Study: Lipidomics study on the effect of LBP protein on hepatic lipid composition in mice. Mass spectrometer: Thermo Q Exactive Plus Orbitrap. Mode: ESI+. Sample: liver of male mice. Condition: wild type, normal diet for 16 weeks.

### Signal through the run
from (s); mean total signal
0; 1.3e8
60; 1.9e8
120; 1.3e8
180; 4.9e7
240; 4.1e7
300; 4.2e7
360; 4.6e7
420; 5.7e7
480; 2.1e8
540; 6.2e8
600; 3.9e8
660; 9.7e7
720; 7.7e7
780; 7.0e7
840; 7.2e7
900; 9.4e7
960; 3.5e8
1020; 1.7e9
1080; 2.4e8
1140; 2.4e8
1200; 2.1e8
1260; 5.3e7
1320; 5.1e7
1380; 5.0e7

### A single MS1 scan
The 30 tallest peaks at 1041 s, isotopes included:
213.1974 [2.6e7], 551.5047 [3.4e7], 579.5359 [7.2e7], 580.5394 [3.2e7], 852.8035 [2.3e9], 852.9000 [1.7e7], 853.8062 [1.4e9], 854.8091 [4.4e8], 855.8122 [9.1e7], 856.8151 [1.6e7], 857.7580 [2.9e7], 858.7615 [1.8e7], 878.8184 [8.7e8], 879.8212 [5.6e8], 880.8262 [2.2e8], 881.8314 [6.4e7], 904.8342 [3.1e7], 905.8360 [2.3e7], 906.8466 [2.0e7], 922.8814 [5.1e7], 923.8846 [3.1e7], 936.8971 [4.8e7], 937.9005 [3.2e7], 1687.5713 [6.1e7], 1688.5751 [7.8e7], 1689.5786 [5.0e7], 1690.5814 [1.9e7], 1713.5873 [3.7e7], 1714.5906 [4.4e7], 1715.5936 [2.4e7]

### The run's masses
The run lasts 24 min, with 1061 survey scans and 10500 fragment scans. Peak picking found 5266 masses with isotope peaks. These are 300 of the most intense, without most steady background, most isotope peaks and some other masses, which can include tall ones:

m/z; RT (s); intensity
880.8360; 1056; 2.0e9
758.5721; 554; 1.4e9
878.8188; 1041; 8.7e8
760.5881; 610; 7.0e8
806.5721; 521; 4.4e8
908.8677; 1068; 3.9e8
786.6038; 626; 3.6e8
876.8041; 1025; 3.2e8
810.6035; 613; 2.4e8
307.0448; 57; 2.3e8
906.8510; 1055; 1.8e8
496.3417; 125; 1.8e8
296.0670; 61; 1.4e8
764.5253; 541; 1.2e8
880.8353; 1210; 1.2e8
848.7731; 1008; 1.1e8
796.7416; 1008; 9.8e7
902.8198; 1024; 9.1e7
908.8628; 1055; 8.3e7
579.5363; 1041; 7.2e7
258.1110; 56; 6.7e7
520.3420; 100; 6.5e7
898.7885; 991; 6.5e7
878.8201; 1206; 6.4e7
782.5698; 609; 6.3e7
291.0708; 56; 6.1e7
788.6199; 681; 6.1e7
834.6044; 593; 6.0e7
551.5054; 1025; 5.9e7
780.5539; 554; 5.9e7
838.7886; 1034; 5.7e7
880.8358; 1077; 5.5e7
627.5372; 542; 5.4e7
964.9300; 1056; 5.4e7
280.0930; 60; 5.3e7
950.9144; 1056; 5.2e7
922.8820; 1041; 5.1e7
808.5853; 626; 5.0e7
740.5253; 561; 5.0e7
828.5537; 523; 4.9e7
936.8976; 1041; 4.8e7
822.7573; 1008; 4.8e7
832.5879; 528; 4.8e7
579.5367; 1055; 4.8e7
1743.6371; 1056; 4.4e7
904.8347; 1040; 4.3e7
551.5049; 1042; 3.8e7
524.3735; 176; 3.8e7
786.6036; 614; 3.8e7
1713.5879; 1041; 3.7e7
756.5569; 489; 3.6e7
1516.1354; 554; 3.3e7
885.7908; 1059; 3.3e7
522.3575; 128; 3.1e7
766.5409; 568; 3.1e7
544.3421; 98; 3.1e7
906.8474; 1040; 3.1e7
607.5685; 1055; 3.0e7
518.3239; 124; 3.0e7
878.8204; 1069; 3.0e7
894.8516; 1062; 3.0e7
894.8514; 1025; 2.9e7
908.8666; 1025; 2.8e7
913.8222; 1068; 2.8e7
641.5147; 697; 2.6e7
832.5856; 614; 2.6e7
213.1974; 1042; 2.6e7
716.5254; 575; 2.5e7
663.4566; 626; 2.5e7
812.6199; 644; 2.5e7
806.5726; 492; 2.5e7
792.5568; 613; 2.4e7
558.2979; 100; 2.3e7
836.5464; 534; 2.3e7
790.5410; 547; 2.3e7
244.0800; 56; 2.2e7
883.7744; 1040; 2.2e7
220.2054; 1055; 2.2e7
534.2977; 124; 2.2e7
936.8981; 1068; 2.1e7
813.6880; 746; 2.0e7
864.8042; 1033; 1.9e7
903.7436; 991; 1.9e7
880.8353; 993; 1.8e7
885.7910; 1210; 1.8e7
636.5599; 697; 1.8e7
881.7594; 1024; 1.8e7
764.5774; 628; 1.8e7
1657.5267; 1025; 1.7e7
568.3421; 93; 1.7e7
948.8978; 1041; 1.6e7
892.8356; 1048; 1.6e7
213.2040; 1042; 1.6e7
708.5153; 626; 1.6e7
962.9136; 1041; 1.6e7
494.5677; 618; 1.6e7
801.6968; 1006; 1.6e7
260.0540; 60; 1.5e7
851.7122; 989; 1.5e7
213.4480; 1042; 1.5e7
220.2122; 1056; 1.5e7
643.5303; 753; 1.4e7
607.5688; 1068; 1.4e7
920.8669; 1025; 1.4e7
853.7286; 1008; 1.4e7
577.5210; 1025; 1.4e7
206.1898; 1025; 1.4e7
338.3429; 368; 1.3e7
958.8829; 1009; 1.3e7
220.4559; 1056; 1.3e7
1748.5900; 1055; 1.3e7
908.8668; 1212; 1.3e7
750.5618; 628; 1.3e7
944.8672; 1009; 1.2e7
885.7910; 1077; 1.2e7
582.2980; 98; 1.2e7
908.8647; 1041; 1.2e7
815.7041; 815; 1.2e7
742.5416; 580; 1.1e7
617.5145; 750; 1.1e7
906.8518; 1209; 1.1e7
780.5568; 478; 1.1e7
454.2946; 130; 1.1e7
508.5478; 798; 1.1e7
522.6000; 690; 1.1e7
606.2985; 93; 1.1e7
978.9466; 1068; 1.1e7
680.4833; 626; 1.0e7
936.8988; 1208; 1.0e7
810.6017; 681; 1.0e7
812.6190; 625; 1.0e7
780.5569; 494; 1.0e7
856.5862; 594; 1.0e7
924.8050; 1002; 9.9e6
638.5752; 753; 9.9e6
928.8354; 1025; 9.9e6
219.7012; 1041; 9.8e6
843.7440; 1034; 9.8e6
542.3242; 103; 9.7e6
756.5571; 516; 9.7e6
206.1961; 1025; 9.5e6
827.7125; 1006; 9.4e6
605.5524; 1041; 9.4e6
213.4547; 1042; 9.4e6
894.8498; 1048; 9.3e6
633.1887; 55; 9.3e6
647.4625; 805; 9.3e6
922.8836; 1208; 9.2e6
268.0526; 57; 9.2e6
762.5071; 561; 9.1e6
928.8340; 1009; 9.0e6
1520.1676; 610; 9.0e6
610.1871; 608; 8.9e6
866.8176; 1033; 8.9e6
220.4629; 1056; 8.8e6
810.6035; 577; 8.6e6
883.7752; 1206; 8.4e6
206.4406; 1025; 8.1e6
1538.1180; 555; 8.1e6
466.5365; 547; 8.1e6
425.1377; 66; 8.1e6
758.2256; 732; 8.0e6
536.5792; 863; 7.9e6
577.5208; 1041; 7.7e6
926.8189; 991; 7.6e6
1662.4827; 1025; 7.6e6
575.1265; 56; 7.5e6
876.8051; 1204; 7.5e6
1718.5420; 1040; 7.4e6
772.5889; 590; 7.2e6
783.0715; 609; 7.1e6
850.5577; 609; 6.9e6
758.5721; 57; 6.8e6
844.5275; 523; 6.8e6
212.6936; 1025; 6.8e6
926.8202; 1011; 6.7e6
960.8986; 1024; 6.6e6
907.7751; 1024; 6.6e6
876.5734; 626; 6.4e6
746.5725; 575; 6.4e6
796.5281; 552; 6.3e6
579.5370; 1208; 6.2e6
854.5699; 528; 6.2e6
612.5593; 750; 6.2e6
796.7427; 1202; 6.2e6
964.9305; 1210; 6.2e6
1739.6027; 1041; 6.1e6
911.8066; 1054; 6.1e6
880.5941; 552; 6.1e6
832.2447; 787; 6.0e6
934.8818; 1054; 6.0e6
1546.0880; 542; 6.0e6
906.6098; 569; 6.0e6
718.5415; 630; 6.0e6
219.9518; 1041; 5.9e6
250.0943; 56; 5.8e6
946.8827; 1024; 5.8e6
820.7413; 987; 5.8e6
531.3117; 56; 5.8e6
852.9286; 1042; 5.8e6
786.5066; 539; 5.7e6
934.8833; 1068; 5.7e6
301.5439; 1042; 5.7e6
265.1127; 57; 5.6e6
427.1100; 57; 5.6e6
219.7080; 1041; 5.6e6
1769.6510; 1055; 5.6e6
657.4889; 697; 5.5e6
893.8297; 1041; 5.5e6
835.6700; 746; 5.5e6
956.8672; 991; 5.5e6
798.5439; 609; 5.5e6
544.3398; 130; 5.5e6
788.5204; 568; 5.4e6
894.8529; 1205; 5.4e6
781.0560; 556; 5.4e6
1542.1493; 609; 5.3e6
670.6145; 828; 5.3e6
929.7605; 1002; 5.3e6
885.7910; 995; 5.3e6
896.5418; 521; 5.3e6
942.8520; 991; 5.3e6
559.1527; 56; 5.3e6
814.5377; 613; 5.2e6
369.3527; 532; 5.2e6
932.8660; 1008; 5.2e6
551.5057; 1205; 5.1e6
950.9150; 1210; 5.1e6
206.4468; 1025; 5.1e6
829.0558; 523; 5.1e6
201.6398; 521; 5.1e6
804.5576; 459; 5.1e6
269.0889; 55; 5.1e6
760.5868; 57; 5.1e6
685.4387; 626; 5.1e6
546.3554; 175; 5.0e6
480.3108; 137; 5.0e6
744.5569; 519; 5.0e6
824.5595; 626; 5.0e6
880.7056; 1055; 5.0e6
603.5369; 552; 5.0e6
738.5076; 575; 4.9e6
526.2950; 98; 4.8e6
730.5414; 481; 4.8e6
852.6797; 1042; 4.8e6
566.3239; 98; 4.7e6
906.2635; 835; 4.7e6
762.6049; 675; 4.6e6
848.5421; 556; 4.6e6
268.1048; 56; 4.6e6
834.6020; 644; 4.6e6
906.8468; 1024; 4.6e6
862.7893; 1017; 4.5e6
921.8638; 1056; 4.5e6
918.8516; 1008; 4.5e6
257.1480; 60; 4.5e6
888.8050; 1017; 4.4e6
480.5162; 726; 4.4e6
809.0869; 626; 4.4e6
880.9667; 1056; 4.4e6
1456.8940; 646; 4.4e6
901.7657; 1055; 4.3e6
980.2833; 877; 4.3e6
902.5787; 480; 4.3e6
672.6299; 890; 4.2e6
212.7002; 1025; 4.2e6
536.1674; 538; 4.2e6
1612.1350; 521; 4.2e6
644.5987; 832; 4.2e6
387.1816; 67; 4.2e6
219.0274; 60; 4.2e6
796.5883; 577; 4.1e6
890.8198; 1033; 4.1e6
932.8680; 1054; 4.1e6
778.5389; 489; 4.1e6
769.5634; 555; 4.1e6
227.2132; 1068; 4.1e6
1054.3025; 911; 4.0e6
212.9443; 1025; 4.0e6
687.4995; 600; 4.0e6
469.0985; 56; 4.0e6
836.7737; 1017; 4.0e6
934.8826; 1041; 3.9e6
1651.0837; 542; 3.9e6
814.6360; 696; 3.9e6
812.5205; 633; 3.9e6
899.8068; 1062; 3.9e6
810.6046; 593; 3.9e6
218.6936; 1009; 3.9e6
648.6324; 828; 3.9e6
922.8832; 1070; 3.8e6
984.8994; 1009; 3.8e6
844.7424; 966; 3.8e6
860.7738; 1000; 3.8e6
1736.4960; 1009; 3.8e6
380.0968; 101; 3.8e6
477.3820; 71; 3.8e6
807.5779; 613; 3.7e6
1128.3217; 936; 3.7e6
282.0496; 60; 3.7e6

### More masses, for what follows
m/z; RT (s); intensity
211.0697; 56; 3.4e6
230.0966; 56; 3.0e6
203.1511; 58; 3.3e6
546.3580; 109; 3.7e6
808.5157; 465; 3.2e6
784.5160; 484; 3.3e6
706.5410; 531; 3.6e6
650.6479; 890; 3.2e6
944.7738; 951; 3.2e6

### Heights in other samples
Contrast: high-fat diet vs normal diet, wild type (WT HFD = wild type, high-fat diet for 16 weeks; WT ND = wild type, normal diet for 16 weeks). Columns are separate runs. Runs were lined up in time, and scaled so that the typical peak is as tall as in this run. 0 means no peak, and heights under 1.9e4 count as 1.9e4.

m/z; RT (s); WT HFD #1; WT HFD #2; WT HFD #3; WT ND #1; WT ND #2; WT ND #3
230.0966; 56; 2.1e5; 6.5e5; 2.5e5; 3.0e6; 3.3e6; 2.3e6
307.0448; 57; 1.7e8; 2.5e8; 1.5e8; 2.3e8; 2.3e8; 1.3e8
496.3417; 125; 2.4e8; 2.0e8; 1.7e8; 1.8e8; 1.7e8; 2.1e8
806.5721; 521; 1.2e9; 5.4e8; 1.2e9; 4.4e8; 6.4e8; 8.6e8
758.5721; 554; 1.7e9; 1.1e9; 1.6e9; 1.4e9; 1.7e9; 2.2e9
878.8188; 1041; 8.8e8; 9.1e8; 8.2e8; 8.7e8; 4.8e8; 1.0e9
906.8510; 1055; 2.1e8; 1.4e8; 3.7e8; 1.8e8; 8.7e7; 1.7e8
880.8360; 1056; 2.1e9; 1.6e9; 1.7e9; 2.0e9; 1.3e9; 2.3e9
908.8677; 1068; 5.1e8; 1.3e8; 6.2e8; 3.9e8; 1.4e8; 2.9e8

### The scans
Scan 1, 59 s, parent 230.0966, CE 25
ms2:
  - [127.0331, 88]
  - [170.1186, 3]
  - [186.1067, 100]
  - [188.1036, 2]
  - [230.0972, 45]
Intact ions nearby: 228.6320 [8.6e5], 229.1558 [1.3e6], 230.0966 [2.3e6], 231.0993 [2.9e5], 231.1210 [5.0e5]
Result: Ergothioneine, C9H15N3O2S, [M+H]+, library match (level 2). SMILES C[N+](C)(C)C(Cc1c[nH]c(=S)[nH]1)C(=O)[O-]. Compound class: Carboxylic acids and derivatives.
Assigned peaks:
  127.0331 = C5H7N2S+
  186.1067 = C8H16N3S+ loss of CO2
  230.0972 = C9H16N3O2S+ (precursor)

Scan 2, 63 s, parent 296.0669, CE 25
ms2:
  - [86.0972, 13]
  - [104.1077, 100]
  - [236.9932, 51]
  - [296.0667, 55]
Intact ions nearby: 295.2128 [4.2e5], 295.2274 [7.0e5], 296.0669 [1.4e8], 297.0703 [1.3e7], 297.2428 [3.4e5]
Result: Best structure, with high confidence: Glycero-3-phosphocholine, C[N+](C)(C)CCOP(=O)([O-])OCC(O)CO (C8H20NO6P, [M+K]+). (p = 0.95). Likely class: Glycerophospholipids.
Chance of each structure for C8H20NO6P [M+K]+:
  Glycero-3-phosphocholine, C[N+](C)(C)CCOP(=O)([O-])OCC(O)CO, p=95%
  other, p=5%
Assigned peaks:
  86.0972 = C5H12N+
  104.1077 = C5H14NO+ choline
  296.0667 = C8H20KNO6P+ (precursor)

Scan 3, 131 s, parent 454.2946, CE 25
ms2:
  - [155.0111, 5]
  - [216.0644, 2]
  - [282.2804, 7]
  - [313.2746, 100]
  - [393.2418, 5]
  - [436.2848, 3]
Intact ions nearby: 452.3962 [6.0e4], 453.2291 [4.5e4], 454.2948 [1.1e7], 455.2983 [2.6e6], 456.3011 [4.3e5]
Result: LPE 16:0, C21H44NO7P, [M+H]+; lysophosphatidylethanolamine by its class-specific fragments.
Assigned peaks:
  155.0111 = C3H8O5P+
  282.2804 = C18H36NO+
  393.2418 = C19H38O6P+ loss of C2H7NO

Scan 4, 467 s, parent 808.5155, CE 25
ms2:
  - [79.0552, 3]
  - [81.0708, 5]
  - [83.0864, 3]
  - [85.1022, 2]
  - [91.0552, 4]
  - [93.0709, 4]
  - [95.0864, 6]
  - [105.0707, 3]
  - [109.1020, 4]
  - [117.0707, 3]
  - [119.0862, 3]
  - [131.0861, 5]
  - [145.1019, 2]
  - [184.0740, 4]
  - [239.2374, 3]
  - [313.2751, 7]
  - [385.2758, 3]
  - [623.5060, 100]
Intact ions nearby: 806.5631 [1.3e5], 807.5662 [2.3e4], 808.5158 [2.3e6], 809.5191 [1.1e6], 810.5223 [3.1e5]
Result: phosphatidylserine; PS 38:6; C44H74NO10P; [M+H]+.
Assigned peaks:
  81.0708 = C6H9+
  91.0552 = C7H7+
  95.0864 = C7H11+
  131.0861 = C10H11+
  313.2751 = C19H37O3+

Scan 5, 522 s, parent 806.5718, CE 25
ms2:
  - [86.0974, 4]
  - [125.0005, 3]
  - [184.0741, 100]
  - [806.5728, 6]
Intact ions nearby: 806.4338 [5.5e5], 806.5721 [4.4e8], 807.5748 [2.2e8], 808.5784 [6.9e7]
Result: Lipid PC 38:6 (C46H80NO8P, [M+H]+); chains and positions are not fixed. (p = 0.97).
Assigned peaks:
  86.0974 = C5H12N+
  184.0741 = C5H15NO4P+
  806.5728 = C46H81NO8P+ (precursor)

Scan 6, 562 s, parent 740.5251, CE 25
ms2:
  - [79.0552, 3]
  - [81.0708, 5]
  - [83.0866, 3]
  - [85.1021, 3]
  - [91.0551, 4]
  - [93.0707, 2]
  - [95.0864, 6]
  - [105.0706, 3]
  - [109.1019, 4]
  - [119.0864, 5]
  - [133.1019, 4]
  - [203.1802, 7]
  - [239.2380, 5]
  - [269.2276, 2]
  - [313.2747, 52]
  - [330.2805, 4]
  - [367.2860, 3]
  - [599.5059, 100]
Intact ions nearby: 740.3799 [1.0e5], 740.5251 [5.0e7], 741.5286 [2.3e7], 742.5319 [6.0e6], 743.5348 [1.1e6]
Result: PE 36:4, C41H74NO8P, [M+H]+; phosphatidylethanolamine by its class-specific fragments.
Assigned peaks:
  81.0708 = C6H9+
  91.0551 = C7H7+
  95.0864 = C7H11+
  119.0864 = C9H11+
  203.1802 = C15H23+
  239.2380 = C16H31O+

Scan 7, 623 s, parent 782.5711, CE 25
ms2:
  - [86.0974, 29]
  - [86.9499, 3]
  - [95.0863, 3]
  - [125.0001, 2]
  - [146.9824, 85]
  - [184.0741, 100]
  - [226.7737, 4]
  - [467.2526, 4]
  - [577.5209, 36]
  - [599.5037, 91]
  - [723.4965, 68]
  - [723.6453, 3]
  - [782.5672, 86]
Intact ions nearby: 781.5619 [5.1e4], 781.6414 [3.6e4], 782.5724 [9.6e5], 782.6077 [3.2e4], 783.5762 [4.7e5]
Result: PC 34:1, C42H82NO8P, [M+Na]+ (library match). (phosphatidylcholine).
Assigned peaks:
  86.0974 = C5H12N+
  146.9824 = C2H5NaO4P+
  577.5209 = C35H70NaO4+
  599.5037 = C37H68NaO4+
  782.5672 = C42H82NNaO8P+ (precursor)

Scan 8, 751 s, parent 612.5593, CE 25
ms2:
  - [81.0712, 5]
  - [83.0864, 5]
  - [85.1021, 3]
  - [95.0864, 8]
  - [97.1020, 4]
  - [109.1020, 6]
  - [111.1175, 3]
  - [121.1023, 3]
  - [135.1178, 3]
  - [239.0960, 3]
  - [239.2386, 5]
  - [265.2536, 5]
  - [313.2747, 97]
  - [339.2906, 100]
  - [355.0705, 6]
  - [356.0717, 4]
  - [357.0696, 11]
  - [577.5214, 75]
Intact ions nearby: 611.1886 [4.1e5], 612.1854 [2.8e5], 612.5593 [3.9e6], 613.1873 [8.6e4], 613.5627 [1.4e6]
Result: Level 3: DG 16:0_18:1 | C37H70O5 | [M+NH4]+. Double-bond positions are not determined.
Assigned peaks:
  81.0712 = C6H9+
  83.0864 = C6H11+
  95.0864 = C7H11+
  109.1020 = C8H13+
  239.2386 = C16H31O+

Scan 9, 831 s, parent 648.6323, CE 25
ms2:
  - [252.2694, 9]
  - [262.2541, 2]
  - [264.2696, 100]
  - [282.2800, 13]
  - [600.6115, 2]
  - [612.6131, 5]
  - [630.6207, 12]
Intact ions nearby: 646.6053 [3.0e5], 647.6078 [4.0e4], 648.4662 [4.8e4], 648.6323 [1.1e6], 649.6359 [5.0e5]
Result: ceramide; Cer 18:1;O2/24:1; C42H81NO3; [M+H]+.
Assigned peaks:
  612.6131 = C42H78NO+ loss of 2 H2O

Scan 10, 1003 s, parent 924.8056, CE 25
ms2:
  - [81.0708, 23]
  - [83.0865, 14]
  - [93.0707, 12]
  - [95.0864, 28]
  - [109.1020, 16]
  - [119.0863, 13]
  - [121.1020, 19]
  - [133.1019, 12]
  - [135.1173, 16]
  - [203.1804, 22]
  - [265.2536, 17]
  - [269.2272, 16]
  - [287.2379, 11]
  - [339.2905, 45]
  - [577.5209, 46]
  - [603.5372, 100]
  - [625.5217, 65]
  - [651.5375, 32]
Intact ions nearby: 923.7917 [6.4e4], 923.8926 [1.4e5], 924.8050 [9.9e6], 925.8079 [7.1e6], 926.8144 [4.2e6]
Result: Lipid: TG 56:6 (C59H102O6, [M+NH4]+).
Assigned peaks:
  81.0708 = C6H9+
  83.0865 = C6H11+
  93.0707 = C7H9+
  95.0864 = C7H11+
  109.1020 = C8H13+
  119.0863 = C9H11+
  121.1020 = C9H13+
  133.1019 = C10H13+
  135.1173 = C10H15+
  203.1804 = C15H23+
  651.5375 = C43H71O4+

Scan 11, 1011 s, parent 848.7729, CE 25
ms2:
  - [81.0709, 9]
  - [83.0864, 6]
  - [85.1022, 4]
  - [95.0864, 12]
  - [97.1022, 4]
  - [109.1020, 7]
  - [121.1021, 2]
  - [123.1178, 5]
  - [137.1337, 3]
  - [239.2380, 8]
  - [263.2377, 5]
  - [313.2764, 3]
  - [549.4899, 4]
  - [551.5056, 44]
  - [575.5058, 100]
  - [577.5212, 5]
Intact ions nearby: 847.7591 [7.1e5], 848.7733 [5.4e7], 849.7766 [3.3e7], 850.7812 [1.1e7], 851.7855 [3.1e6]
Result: [M+NH4]+ of TG 50:2, C53H98O6 (rule-based lipid annotation).
Assigned peaks:
  81.0709 = C6H9+
  83.0864 = C6H11+
  95.0864 = C7H11+
  109.1020 = C8H13+
  123.1178 = C9H15+
  239.2380 = C16H31O+

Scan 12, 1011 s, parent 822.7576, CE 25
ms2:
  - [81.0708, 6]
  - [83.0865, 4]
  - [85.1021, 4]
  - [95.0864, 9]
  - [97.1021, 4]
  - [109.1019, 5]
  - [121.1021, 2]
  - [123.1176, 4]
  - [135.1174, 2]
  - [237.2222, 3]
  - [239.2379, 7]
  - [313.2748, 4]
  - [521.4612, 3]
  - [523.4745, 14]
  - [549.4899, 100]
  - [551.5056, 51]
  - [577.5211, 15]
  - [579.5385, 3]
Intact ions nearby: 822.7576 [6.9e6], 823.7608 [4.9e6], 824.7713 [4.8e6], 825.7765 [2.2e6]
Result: [M+NH4]+ of TG 48:1, C51H96O6 (rule-based lipid annotation).
Assigned peaks:
  81.0708 = C6H9+
  83.0865 = C6H11+
  95.0864 = C7H11+
  97.1021 = C7H13+
  109.1019 = C8H13+
  523.4745 = C33H63O4+

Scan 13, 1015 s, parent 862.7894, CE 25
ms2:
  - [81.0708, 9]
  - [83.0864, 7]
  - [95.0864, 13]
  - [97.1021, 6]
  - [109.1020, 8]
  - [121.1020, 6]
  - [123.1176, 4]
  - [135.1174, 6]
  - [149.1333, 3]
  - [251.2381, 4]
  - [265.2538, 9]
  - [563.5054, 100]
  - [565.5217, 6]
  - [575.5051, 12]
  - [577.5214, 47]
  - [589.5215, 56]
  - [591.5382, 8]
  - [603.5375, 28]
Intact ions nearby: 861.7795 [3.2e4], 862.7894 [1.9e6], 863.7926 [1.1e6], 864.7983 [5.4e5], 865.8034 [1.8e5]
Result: triacylglycerol; TG 51:2; C54H100O6; [M+NH4]+.
Assigned peaks:
  81.0708 = C6H9+
  83.0864 = C6H11+
  95.0864 = C7H11+
  97.1021 = C7H13+
  109.1020 = C8H13+
  121.1020 = C9H13+
  123.1176 = C9H15+
  135.1174 = C10H15+
  265.2538 = C18H33O+
  565.5217 = C36H69O4+
  591.5382 = C38H71O4+
  603.5375 = C39H71O4+

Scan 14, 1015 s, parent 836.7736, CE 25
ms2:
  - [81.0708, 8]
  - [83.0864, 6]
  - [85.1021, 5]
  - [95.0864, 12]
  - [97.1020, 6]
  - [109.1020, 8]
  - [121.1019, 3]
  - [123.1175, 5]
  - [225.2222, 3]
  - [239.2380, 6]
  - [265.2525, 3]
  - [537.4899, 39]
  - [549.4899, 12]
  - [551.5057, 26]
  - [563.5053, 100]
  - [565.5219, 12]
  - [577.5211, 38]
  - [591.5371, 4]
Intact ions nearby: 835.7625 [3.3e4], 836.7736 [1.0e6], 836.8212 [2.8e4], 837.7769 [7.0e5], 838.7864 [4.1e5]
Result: Level 3: TG 49:1 | C52H98O6 | [M+NH4]+.
Assigned peaks:
  81.0708 = C6H9+
  83.0864 = C6H11+
  85.1021 = C6H13+
  95.0864 = C7H11+
  97.1020 = C7H13+
  109.1020 = C8H13+
  123.1175 = C9H15+
  239.2380 = C16H31O+
  551.5057 = C35H67O4+
  565.5219 = C36H69O4+

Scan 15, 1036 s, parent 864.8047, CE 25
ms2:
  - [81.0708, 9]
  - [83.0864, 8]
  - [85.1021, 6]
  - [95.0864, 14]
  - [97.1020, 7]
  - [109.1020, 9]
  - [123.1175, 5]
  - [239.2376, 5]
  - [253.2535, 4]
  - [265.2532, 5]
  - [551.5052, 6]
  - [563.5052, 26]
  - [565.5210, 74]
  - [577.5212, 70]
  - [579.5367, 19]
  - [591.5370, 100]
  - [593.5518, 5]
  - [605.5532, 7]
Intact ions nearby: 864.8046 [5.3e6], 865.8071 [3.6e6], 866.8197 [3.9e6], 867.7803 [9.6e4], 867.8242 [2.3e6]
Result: Level 3: TG 51:1 | C54H102O6 | [M+NH4]+.
Assigned peaks:
  81.0708 = C6H9+
  83.0864 = C6H11+
  85.1021 = C6H13+
  95.0864 = C7H11+
  97.1020 = C7H13+
  109.1020 = C8H13+
  123.1175 = C9H15+
  605.5532 = C39H73O4+

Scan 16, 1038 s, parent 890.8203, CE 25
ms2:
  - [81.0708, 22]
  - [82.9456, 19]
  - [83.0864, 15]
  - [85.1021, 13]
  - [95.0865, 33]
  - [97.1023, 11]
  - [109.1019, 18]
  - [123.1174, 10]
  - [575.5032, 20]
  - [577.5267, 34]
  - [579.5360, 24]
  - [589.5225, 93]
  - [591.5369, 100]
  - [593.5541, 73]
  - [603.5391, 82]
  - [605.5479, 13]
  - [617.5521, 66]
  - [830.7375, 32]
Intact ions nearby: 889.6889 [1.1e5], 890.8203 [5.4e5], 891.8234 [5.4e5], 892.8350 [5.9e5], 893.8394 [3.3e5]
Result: Level 3: TG 53:2 | C56H104O6 | [M+NH4]+.
Assigned peaks:
  81.0708 = C6H9+
  83.0864 = C6H11+
  85.1021 = C6H13+
  95.0865 = C7H11+
  97.1023 = C7H13+
  109.1019 = C8H13+
  123.1174 = C9H15+
  589.5225 = C38H69O4+
  593.5541 = C38H73O4+
  603.5391 = C39H71O4+

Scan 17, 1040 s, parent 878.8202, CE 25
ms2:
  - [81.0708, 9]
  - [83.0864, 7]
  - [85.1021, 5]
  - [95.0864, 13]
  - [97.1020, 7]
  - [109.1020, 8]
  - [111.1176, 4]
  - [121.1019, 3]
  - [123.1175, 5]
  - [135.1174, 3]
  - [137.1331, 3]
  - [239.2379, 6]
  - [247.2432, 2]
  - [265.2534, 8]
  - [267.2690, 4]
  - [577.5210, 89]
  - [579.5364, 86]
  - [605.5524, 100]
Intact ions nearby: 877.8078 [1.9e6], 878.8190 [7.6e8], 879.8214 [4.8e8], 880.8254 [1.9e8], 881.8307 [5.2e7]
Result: Lipid: TG 52:1 (C55H104O6, [M+NH4]+).
Assigned peaks:
  81.0708 = C6H9+
  83.0864 = C6H11+
  85.1021 = C6H13+
  95.0864 = C7H11+
  97.1020 = C7H13+
  109.1020 = C8H13+
  123.1175 = C9H15+

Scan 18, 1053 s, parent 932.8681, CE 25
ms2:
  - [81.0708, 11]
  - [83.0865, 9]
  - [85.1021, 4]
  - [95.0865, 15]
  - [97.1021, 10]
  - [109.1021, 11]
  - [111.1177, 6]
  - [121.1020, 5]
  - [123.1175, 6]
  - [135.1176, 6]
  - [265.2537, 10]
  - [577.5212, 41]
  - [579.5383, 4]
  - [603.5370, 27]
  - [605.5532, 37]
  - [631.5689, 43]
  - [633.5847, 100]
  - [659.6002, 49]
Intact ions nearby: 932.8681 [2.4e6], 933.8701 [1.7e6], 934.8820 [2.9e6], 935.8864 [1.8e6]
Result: triacylglycerol; TG 56:2; C59H110O6; [M+NH4]+.
Assigned peaks:
  81.0708 = C6H9+
  83.0865 = C6H11+
  85.1021 = C6H13+
  95.0865 = C7H11+
  97.1021 = C7H13+
  109.1021 = C8H13+
  111.1177 = C8H15+
  121.1020 = C9H13+
  123.1175 = C9H15+
  135.1176 = C10H15+
  579.5383 = C37H71O4+
  605.5532 = C39H73O4+
  631.5689 = C41H75O4+
  633.5847 = C41H77O4+
  659.6002 = C43H79O4+

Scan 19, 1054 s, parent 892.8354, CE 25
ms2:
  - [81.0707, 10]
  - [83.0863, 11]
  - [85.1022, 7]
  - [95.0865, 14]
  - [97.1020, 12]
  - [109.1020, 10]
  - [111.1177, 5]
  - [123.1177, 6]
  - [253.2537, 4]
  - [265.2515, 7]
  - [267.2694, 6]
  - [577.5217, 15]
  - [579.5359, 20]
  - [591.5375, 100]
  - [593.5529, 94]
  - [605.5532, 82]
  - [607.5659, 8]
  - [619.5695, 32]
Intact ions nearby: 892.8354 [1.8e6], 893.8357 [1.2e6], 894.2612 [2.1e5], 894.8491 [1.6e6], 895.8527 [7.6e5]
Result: Lipid: TG 53:1 (C56H106O6, [M+NH4]+).
Assigned peaks:
  81.0707 = C6H9+
  83.0863 = C6H11+
  85.1022 = C6H13+
  95.0865 = C7H11+
  97.1020 = C7H13+
  109.1020 = C8H13+
  111.1177 = C8H15+
  123.1177 = C9H15+
  253.2537 = C17H33O+
  267.2694 = C18H35O+
  577.5217 = C37H69O4+
  591.5375 = C38H71O4+
  593.5529 = C38H73O4+
  605.5532 = C39H73O4+
  619.5695 = C40H75O4+

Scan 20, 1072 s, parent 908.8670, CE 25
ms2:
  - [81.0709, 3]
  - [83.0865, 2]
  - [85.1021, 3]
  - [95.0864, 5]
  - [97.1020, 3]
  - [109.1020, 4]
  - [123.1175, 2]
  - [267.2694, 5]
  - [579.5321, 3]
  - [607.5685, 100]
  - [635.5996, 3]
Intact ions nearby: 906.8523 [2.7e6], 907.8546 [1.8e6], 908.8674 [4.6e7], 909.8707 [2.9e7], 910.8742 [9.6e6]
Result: [M+NH4]+ of TG 54:0, C57H110O6 (rule-based lipid annotation).
Assigned peaks:
  95.0864 = C7H11+
  267.2694 = C18H35O+

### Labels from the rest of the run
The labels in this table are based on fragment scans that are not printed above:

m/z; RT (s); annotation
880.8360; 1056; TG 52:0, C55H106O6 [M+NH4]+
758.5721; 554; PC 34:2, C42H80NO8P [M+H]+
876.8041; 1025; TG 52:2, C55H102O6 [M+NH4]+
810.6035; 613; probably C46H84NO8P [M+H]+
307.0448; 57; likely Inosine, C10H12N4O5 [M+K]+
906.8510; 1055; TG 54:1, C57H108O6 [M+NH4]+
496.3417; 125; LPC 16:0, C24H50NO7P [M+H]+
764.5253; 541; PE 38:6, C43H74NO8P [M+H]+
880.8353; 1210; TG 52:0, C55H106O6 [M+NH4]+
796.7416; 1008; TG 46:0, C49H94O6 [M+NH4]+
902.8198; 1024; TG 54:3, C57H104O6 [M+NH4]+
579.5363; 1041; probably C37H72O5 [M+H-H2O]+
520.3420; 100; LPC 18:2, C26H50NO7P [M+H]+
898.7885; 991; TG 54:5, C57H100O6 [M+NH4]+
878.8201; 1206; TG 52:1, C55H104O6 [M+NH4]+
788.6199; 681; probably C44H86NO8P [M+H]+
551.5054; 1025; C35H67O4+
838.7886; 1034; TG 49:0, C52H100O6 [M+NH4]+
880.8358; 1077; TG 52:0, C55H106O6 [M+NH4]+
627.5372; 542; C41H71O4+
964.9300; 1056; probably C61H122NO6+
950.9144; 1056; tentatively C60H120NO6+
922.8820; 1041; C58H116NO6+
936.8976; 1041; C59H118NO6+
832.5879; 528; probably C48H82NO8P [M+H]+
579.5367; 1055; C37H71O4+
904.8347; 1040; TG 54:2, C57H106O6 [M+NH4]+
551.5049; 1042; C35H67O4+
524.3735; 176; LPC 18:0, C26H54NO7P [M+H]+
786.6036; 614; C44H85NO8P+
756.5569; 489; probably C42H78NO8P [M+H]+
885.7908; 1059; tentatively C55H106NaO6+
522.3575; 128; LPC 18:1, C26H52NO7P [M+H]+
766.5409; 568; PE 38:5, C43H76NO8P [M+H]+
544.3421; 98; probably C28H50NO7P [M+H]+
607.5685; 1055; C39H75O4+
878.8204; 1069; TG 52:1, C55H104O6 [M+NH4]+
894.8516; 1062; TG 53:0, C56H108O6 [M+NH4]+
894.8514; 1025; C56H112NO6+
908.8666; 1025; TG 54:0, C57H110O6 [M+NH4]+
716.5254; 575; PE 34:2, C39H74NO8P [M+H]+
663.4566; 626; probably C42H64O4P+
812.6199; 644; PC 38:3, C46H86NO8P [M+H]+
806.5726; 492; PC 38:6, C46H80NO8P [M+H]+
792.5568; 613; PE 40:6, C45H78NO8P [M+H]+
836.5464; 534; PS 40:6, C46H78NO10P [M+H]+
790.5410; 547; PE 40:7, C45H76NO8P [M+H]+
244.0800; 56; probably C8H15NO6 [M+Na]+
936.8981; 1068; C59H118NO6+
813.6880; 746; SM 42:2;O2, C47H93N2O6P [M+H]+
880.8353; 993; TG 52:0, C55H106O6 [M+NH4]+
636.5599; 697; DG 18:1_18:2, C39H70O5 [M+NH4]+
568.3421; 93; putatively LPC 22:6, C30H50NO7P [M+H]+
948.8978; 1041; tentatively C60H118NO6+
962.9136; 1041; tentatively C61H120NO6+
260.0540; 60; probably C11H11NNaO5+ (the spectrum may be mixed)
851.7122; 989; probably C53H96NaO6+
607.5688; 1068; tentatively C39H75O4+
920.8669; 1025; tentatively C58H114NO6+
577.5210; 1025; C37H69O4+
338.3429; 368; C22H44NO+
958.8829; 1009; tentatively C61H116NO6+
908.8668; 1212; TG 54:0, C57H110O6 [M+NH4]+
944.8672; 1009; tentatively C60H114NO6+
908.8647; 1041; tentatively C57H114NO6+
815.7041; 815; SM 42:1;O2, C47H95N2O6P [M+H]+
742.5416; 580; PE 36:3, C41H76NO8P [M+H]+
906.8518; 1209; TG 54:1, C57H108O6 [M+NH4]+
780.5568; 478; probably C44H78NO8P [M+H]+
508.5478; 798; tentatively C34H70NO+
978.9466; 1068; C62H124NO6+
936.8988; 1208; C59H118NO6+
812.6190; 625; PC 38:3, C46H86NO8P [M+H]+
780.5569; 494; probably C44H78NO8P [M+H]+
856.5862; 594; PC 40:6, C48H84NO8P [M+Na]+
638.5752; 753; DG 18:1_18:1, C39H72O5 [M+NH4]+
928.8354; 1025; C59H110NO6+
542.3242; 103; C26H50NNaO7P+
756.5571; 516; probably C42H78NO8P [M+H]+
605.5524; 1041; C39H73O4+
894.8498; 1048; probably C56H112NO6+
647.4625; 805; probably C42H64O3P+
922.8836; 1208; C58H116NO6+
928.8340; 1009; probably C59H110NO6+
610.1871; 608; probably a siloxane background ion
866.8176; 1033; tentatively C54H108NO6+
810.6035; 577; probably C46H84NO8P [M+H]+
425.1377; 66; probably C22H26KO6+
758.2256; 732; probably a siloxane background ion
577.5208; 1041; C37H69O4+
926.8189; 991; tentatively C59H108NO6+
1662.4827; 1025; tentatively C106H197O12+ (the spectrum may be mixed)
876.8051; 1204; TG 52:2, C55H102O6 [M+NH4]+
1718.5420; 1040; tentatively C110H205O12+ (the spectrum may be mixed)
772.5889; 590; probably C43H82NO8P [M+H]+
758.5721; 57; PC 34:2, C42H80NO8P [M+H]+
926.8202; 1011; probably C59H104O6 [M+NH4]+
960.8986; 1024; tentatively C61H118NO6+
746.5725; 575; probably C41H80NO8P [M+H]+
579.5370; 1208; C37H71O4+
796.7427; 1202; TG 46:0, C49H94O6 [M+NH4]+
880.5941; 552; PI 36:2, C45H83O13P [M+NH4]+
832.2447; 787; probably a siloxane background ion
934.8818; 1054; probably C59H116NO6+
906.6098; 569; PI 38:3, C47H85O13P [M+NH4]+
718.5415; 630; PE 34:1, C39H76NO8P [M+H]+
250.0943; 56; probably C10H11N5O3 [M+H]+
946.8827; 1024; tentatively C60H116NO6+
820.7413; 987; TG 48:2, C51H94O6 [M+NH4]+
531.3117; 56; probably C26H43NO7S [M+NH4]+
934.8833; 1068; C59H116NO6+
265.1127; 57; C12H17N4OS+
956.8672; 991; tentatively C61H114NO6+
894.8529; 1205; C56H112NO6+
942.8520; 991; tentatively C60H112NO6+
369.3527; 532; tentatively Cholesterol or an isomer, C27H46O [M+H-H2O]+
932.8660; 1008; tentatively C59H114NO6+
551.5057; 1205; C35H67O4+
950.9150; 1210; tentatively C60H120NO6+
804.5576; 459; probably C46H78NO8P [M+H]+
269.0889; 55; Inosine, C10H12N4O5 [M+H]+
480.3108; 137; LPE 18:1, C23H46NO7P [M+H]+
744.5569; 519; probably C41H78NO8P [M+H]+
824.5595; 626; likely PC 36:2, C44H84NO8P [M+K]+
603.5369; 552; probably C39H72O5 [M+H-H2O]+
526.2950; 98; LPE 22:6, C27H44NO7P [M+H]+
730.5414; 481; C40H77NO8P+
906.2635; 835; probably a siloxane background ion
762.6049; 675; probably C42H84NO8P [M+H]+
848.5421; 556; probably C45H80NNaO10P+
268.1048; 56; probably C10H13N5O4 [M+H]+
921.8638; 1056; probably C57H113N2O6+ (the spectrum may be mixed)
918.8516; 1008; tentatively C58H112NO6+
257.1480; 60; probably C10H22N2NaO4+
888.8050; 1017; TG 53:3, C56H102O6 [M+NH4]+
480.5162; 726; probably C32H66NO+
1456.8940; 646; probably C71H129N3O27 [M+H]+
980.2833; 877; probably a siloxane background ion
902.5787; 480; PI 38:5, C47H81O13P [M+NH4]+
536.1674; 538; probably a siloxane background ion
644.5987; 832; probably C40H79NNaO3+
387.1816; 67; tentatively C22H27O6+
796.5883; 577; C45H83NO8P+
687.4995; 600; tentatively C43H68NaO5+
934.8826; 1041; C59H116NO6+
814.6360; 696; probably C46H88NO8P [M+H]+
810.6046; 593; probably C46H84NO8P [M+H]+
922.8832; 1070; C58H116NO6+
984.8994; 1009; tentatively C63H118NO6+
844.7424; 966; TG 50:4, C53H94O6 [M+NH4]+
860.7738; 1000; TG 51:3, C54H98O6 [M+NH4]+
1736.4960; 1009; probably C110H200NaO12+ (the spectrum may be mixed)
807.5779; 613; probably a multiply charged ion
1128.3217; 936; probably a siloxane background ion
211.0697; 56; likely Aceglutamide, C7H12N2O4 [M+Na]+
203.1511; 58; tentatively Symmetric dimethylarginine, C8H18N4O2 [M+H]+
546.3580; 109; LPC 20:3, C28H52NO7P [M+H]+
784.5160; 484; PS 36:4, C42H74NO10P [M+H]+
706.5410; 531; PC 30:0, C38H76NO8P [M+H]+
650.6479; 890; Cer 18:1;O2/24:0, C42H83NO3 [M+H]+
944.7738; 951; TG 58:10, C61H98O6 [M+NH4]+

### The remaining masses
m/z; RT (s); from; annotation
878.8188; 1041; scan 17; TG 52:1, C55H104O6 [M+NH4]+
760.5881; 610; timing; probably [M+H]+ of the molecule that gives 782.5698 (putatively PC 34:1)
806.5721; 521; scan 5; PC 38:6, C46H80NO8P [M+H]+
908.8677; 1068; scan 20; TG 54:0, C57H110O6 [M+NH4]+
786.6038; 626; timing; probably [M+H]+ of the molecule that gives 824.5595 (likely PC 36:2)
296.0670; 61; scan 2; Glycero-3-phosphocholine, C8H20NO6P [M+K]+
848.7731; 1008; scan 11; TG 50:2, C53H98O6 [M+NH4]+
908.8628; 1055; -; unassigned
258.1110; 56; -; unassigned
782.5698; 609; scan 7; putatively PC 34:1, C42H82NO8P [M+Na]+
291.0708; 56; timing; probably [M+Na]+ of the molecule that gives 307.0448 (likely Inosine)
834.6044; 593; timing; probably [M+H]+ of the molecule that gives 856.5862 (PC 40:6)
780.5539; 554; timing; probably [M+Na]+ of the molecule that gives 758.5721 (PC 34:2)
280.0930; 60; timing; probably [M+Na]+ of the molecule that gives 296.0670 (Glycero-3-phosphocholine)
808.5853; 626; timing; probably [M+Na]+ of the molecule that gives 824.5595 (likely PC 36:2)
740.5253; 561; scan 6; PE 36:4, C41H74NO8P [M+H]+
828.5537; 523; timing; probably [M+Na]+ of the molecule that gives 806.5721 (PC 38:6)
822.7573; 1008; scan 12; TG 48:1, C51H96O6 [M+NH4]+
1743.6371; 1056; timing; probably [2M+NH4]+ of the molecule that gives 880.8360 (TG 52:0)
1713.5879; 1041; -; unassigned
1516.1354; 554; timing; probably [2M+H]+ of the molecule that gives 758.5721 (PC 34:2)
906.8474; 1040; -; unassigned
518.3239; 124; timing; probably [M+Na]+ of the molecule that gives 496.3417 (LPC 16:0)
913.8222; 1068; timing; probably [M+Na]+ of the molecule that gives 908.8677 (TG 54:0)
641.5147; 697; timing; probably [M+Na]+ of the molecule that gives 636.5599 (DG 18:1_18:2)
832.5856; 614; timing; probably [M+Na]+ of the molecule that gives 810.6035 (C46H84NO8P)
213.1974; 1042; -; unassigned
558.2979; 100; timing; probably [M+K]+ of the molecule that gives 520.3420 (LPC 18:2)
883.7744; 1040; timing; probably [M+Na]+ of the molecule that gives 878.8188 (TG 52:1)
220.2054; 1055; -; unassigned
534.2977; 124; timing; probably [M+K]+ of the molecule that gives 496.3417 (LPC 16:0)
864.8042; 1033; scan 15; TG 51:1, C54H102O6 [M+NH4]+
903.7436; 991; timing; probably [M+Na]+ of the molecule that gives 898.7885 (TG 54:5)
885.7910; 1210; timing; probably [M+Na]+ of the molecule that gives 880.8353 (TG 52:0)
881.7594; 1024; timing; probably [M+Na]+ of the molecule that gives 876.8041 (TG 52:2)
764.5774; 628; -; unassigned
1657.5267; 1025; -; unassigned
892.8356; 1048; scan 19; TG 53:1, C56H106O6 [M+NH4]+
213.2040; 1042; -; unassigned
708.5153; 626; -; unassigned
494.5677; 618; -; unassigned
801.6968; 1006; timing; probably [M+Na]+ of the molecule that gives 796.7416 (TG 46:0)
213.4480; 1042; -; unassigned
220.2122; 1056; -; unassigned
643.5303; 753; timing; probably [M+Na]+ of the molecule that gives 638.5752 (DG 18:1_18:1)
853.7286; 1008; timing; probably [M+Na]+ of the molecule that gives 848.7731 (TG 50:2)
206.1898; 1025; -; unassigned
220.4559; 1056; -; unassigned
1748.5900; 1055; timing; probably [2M+Na]+ of the molecule that gives 880.8360 (TG 52:0)
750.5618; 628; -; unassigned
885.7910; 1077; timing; probably [M+Na]+ of the molecule that gives 880.8358 (TG 52:0)
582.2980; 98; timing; probably [M+K]+ of the molecule that gives 544.3421 (C28H50NO7P)
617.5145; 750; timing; probably [M+Na]+ of the molecule that gives 612.5593 (DG 16:0_18:1)
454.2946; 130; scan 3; LPE 16:0, C21H44NO7P [M+H]+
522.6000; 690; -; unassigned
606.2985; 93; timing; probably [M+K]+ of the molecule that gives 568.3421 (putatively LPC 22:6)
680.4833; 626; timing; probably [M+NH4]+ of the molecule that gives 663.4566 (C42H63O4P)
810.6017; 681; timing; probably [M+Na]+ of the molecule that gives 788.6199 (C44H86NO8P)
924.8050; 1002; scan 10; TG 56:6, C59H102O6 [M+NH4]+
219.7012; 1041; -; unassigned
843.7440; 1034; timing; probably [M+Na]+ of the molecule that gives 838.7886 (TG 49:0)
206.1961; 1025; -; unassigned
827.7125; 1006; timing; probably [M+Na]+ of the molecule that gives 822.7573 (TG 48:1)
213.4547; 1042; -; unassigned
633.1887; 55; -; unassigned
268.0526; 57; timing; probably [M+K]+ of the molecule that gives 230.0966 (putatively Ergothioneine)
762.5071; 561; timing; probably [M+Na]+ of the molecule that gives 740.5253 (PE 36:4)
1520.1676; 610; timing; probably [2M+H]+ of the molecule that gives 782.5698 (putatively PC 34:1)
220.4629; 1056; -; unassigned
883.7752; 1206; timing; probably [M+Na]+ of the molecule that gives 878.8201 (TG 52:1)
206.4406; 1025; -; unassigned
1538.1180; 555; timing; probably [2M+Na]+ of the molecule that gives 758.5721 (PC 34:2)
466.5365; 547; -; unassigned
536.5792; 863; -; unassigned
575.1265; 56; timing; probably [2M+K]+ of the molecule that gives 307.0448 (likely Inosine)
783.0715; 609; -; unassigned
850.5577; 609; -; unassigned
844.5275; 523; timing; probably [M+K]+ of the molecule that gives 806.5721 (PC 38:6)
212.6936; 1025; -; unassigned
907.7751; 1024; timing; probably [M+Na]+ of the molecule that gives 902.8198 (TG 54:3)
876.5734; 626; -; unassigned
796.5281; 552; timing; probably [M+K]+ of the molecule that gives 758.5721 (PC 34:2)
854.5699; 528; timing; probably [M+Na]+ of the molecule that gives 832.5879 (C48H82NO8P)
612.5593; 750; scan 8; DG 16:0_18:1, C37H70O5 [M+NH4]+
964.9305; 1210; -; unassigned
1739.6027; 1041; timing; probably [2M+NH4]+ of the molecule that gives 878.8188 (TG 52:1)
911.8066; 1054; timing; probably [M+Na]+ of the molecule that gives 906.8510 (TG 54:1)
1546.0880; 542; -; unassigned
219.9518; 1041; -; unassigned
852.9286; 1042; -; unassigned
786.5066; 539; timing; probably [M+Na]+ of the molecule that gives 764.5253 (PE 38:6)
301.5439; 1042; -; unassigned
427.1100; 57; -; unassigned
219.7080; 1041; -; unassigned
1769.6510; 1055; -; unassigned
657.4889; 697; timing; probably [M+K]+ of the molecule that gives 636.5599 (DG 18:1_18:2)
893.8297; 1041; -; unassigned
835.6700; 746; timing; probably [M+Na]+ of the molecule that gives 813.6880 (SM 42:2;O2)
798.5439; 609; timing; probably [M+K]+ of the molecule that gives 782.5698 (putatively PC 34:1)
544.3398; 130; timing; probably [M+Na]+ of the molecule that gives 522.3575 (LPC 18:1)
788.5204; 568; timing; probably [M+Na]+ of the molecule that gives 766.5409 (PE 38:5)
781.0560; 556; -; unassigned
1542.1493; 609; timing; probably [2M+Na]+ of the molecule that gives 782.5698 (putatively PC 34:1)
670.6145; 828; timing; probably [M+Na]+ of the molecule that gives 648.6324 (Cer 18:1;O2/24:1)
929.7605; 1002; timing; probably [M+Na]+ of the molecule that gives 924.8050 (TG 56:6)
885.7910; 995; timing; probably [M+Na]+ of the molecule that gives 880.8353 (TG 52:0)
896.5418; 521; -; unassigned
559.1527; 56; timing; probably [2M+Na]+ of the molecule that gives 307.0448 (likely Inosine)
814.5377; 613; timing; probably [M+Na]+ of the molecule that gives 792.5568 (PE 40:6)
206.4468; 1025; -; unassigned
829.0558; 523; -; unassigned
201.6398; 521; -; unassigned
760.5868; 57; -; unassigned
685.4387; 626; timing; probably [M+Na]+ of the molecule that gives 663.4566 (C42H63O4P)
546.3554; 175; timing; probably [M+Na]+ of the molecule that gives 524.3735 (LPC 18:0)
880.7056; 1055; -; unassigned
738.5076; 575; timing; probably [M+Na]+ of the molecule that gives 716.5254 (PE 34:2)
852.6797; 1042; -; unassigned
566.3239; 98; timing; probably [M+Na]+ of the molecule that gives 544.3421 (C28H50NO7P)
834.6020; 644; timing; probably [M+Na]+ of the molecule that gives 812.6199 (PC 38:3)
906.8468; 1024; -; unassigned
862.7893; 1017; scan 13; TG 51:2, C54H100O6 [M+NH4]+
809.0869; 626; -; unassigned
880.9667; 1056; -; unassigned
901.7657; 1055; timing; probably [M+K]+ of the molecule that gives 880.8360 (TG 52:0)
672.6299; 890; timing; probably [M+Na]+ of the molecule that gives 650.6479 (Cer 18:1;O2/24:0)
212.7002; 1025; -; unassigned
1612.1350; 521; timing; probably [2M+H]+ of the molecule that gives 806.5721 (PC 38:6)
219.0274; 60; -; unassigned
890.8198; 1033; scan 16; TG 53:2, C56H104O6 [M+NH4]+
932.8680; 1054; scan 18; TG 56:2, C59H110O6 [M+NH4]+
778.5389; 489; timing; probably [M+Na]+ of the molecule that gives 756.5569 (C42H78NO8P)
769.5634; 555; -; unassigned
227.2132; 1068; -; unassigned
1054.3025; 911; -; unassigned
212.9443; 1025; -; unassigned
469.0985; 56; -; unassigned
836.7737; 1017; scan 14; TG 49:1, C52H98O6 [M+NH4]+
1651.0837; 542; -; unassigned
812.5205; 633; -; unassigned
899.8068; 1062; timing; probably [M+Na]+ of the molecule that gives 894.8516 (TG 53:0)
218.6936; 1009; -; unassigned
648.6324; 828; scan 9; Cer 18:1;O2/24:1, C42H81NO3 [M+H]+
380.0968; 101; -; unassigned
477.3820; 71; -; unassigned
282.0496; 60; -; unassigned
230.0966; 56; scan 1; putatively Ergothioneine, C9H15N3O2S [M+H]+
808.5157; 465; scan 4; PS 38:6, C44H74NO10P [M+H]+

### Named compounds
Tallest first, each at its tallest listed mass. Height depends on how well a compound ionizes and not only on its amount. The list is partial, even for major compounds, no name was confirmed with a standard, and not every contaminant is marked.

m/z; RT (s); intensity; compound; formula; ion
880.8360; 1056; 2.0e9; TG 52:0; C55H106O6; [M+NH4]+
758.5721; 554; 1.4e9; PC 34:2; C42H80NO8P; [M+H]+
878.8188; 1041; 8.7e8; TG 52:1; C55H104O6; [M+NH4]+
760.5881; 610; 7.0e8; putatively PC 34:1; C42H82NO8P; probably [M+H]+
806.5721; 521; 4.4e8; PC 38:6; C46H80NO8P; [M+H]+
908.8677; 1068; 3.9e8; TG 54:0; C57H110O6; [M+NH4]+
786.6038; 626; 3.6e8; likely PC 36:2; C44H84NO8P; probably [M+H]+
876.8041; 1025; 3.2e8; TG 52:2; C55H102O6; [M+NH4]+
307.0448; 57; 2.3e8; likely Inosine; C10H12N4O5; [M+K]+
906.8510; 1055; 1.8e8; TG 54:1; C57H108O6; [M+NH4]+
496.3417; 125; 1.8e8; LPC 16:0; C24H50NO7P; [M+H]+
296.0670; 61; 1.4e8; Glycero-3-phosphocholine; C8H20NO6P; [M+K]+
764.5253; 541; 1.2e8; PE 38:6; C43H74NO8P; [M+H]+
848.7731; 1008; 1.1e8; TG 50:2; C53H98O6; [M+NH4]+
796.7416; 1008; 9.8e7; TG 46:0; C49H94O6; [M+NH4]+
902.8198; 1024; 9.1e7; TG 54:3; C57H104O6; [M+NH4]+
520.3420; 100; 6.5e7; LPC 18:2; C26H50NO7P; [M+H]+
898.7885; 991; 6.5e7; TG 54:5; C57H100O6; [M+NH4]+
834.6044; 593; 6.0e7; PC 40:6; C48H84NO8P; probably [M+H]+
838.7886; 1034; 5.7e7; TG 49:0; C52H100O6; [M+NH4]+
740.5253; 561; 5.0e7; PE 36:4; C41H74NO8P; [M+H]+
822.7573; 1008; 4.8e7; TG 48:1; C51H96O6; [M+NH4]+
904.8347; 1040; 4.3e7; TG 54:2; C57H106O6; [M+NH4]+
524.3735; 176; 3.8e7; LPC 18:0; C26H54NO7P; [M+H]+
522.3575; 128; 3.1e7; LPC 18:1; C26H52NO7P; [M+H]+
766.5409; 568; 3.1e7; PE 38:5; C43H76NO8P; [M+H]+
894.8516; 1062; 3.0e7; TG 53:0; C56H108O6; [M+NH4]+
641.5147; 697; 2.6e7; DG 18:1_18:2; C39H70O5; probably [M+Na]+
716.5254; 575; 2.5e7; PE 34:2; C39H74NO8P; [M+H]+
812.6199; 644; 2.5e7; PC 38:3; C46H86NO8P; [M+H]+
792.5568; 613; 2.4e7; PE 40:6; C45H78NO8P; [M+H]+
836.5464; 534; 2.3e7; PS 40:6; C46H78NO10P; [M+H]+
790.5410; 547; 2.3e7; PE 40:7; C45H76NO8P; [M+H]+
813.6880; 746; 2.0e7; SM 42:2;O2; C47H93N2O6P; [M+H]+
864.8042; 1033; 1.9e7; TG 51:1; C54H102O6; [M+NH4]+
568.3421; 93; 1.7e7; putatively LPC 22:6; C30H50NO7P; [M+H]+
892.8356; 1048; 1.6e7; TG 53:1; C56H106O6; [M+NH4]+
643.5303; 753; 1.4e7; DG 18:1_18:1; C39H72O5; probably [M+Na]+
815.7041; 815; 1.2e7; SM 42:1;O2; C47H95N2O6P; [M+H]+
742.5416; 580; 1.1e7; PE 36:3; C41H76NO8P; [M+H]+
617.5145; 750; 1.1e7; DG 16:0_18:1; C37H70O5; probably [M+Na]+
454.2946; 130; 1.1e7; LPE 16:0; C21H44NO7P; [M+H]+
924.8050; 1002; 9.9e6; TG 56:6; C59H102O6; [M+NH4]+
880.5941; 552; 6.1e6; PI 36:2; C45H83O13P; [M+NH4]+
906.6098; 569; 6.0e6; PI 38:3; C47H85O13P; [M+NH4]+
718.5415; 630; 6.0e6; PE 34:1; C39H76NO8P; [M+H]+
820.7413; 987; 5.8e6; TG 48:2; C51H94O6; [M+NH4]+
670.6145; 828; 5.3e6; Cer 18:1;O2/24:1; C42H81NO3; probably [M+Na]+
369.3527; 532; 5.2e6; tentatively Cholesterol or an isomer; C27H46O; [M+H-H2O]+
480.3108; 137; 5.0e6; LPE 18:1; C23H46NO7P; [M+H]+
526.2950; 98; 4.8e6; LPE 22:6; C27H44NO7P; [M+H]+
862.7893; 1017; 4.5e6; TG 51:2; C54H100O6; [M+NH4]+
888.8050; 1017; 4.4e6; TG 53:3; C56H102O6; [M+NH4]+
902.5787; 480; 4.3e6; PI 38:5; C47H81O13P; [M+NH4]+
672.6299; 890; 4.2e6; Cer 18:1;O2/24:0; C42H83NO3; probably [M+Na]+
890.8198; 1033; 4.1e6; TG 53:2; C56H104O6; [M+NH4]+
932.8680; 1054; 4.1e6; TG 56:2; C59H110O6; [M+NH4]+
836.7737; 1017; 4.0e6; TG 49:1; C52H98O6; [M+NH4]+
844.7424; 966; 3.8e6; TG 50:4; C53H94O6; [M+NH4]+
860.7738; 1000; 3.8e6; TG 51:3; C54H98O6; [M+NH4]+
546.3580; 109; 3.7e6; LPC 20:3; C28H52NO7P; [M+H]+
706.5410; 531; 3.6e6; PC 30:0; C38H76NO8P; [M+H]+
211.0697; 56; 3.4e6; likely Aceglutamide; C7H12N2O4; [M+Na]+
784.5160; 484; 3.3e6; PS 36:4; C42H74NO10P; [M+H]+
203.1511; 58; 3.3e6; tentatively Symmetric dimethylarginine; C8H18N4O2; [M+H]+
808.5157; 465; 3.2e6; PS 38:6; C44H74NO10P; [M+H]+
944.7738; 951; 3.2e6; TG 58:10; C61H98O6; [M+NH4]+

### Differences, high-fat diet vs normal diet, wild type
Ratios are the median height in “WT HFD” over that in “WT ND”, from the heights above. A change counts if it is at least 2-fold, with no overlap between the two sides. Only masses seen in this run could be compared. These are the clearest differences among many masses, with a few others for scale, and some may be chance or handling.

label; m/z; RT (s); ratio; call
PC 38:6, C46H80NO8P [M+H]+; 806.5721; 521; 1.9; no clear difference
TG 54:0, C57H110O6 [M+NH4]+; 908.8677; 1068; 1.8; no clear difference
TG 54:1, C57H108O6 [M+NH4]+; 906.8510; 1055; 1.2; no clear difference
LPC 16:0, C24H50NO7P [M+H]+; 496.3417; 125; 1.1; no clear difference
TG 52:1, C55H104O6 [M+NH4]+; 878.8188; 1041; 1; no clear difference
PC 34:2, C42H80NO8P [M+H]+; 758.5721; 554; 0.94; no clear difference
TG 52:0, C55H106O6 [M+NH4]+; 880.8360; 1056; 0.85; no clear difference
likely Inosine, C10H12N4O5 [M+K]+; 307.0448; 57; 0.74; no clear difference
putatively Ergothioneine, C9H15N3O2S [M+H]+; 230.0966; 56; 0.083; down in WT HFD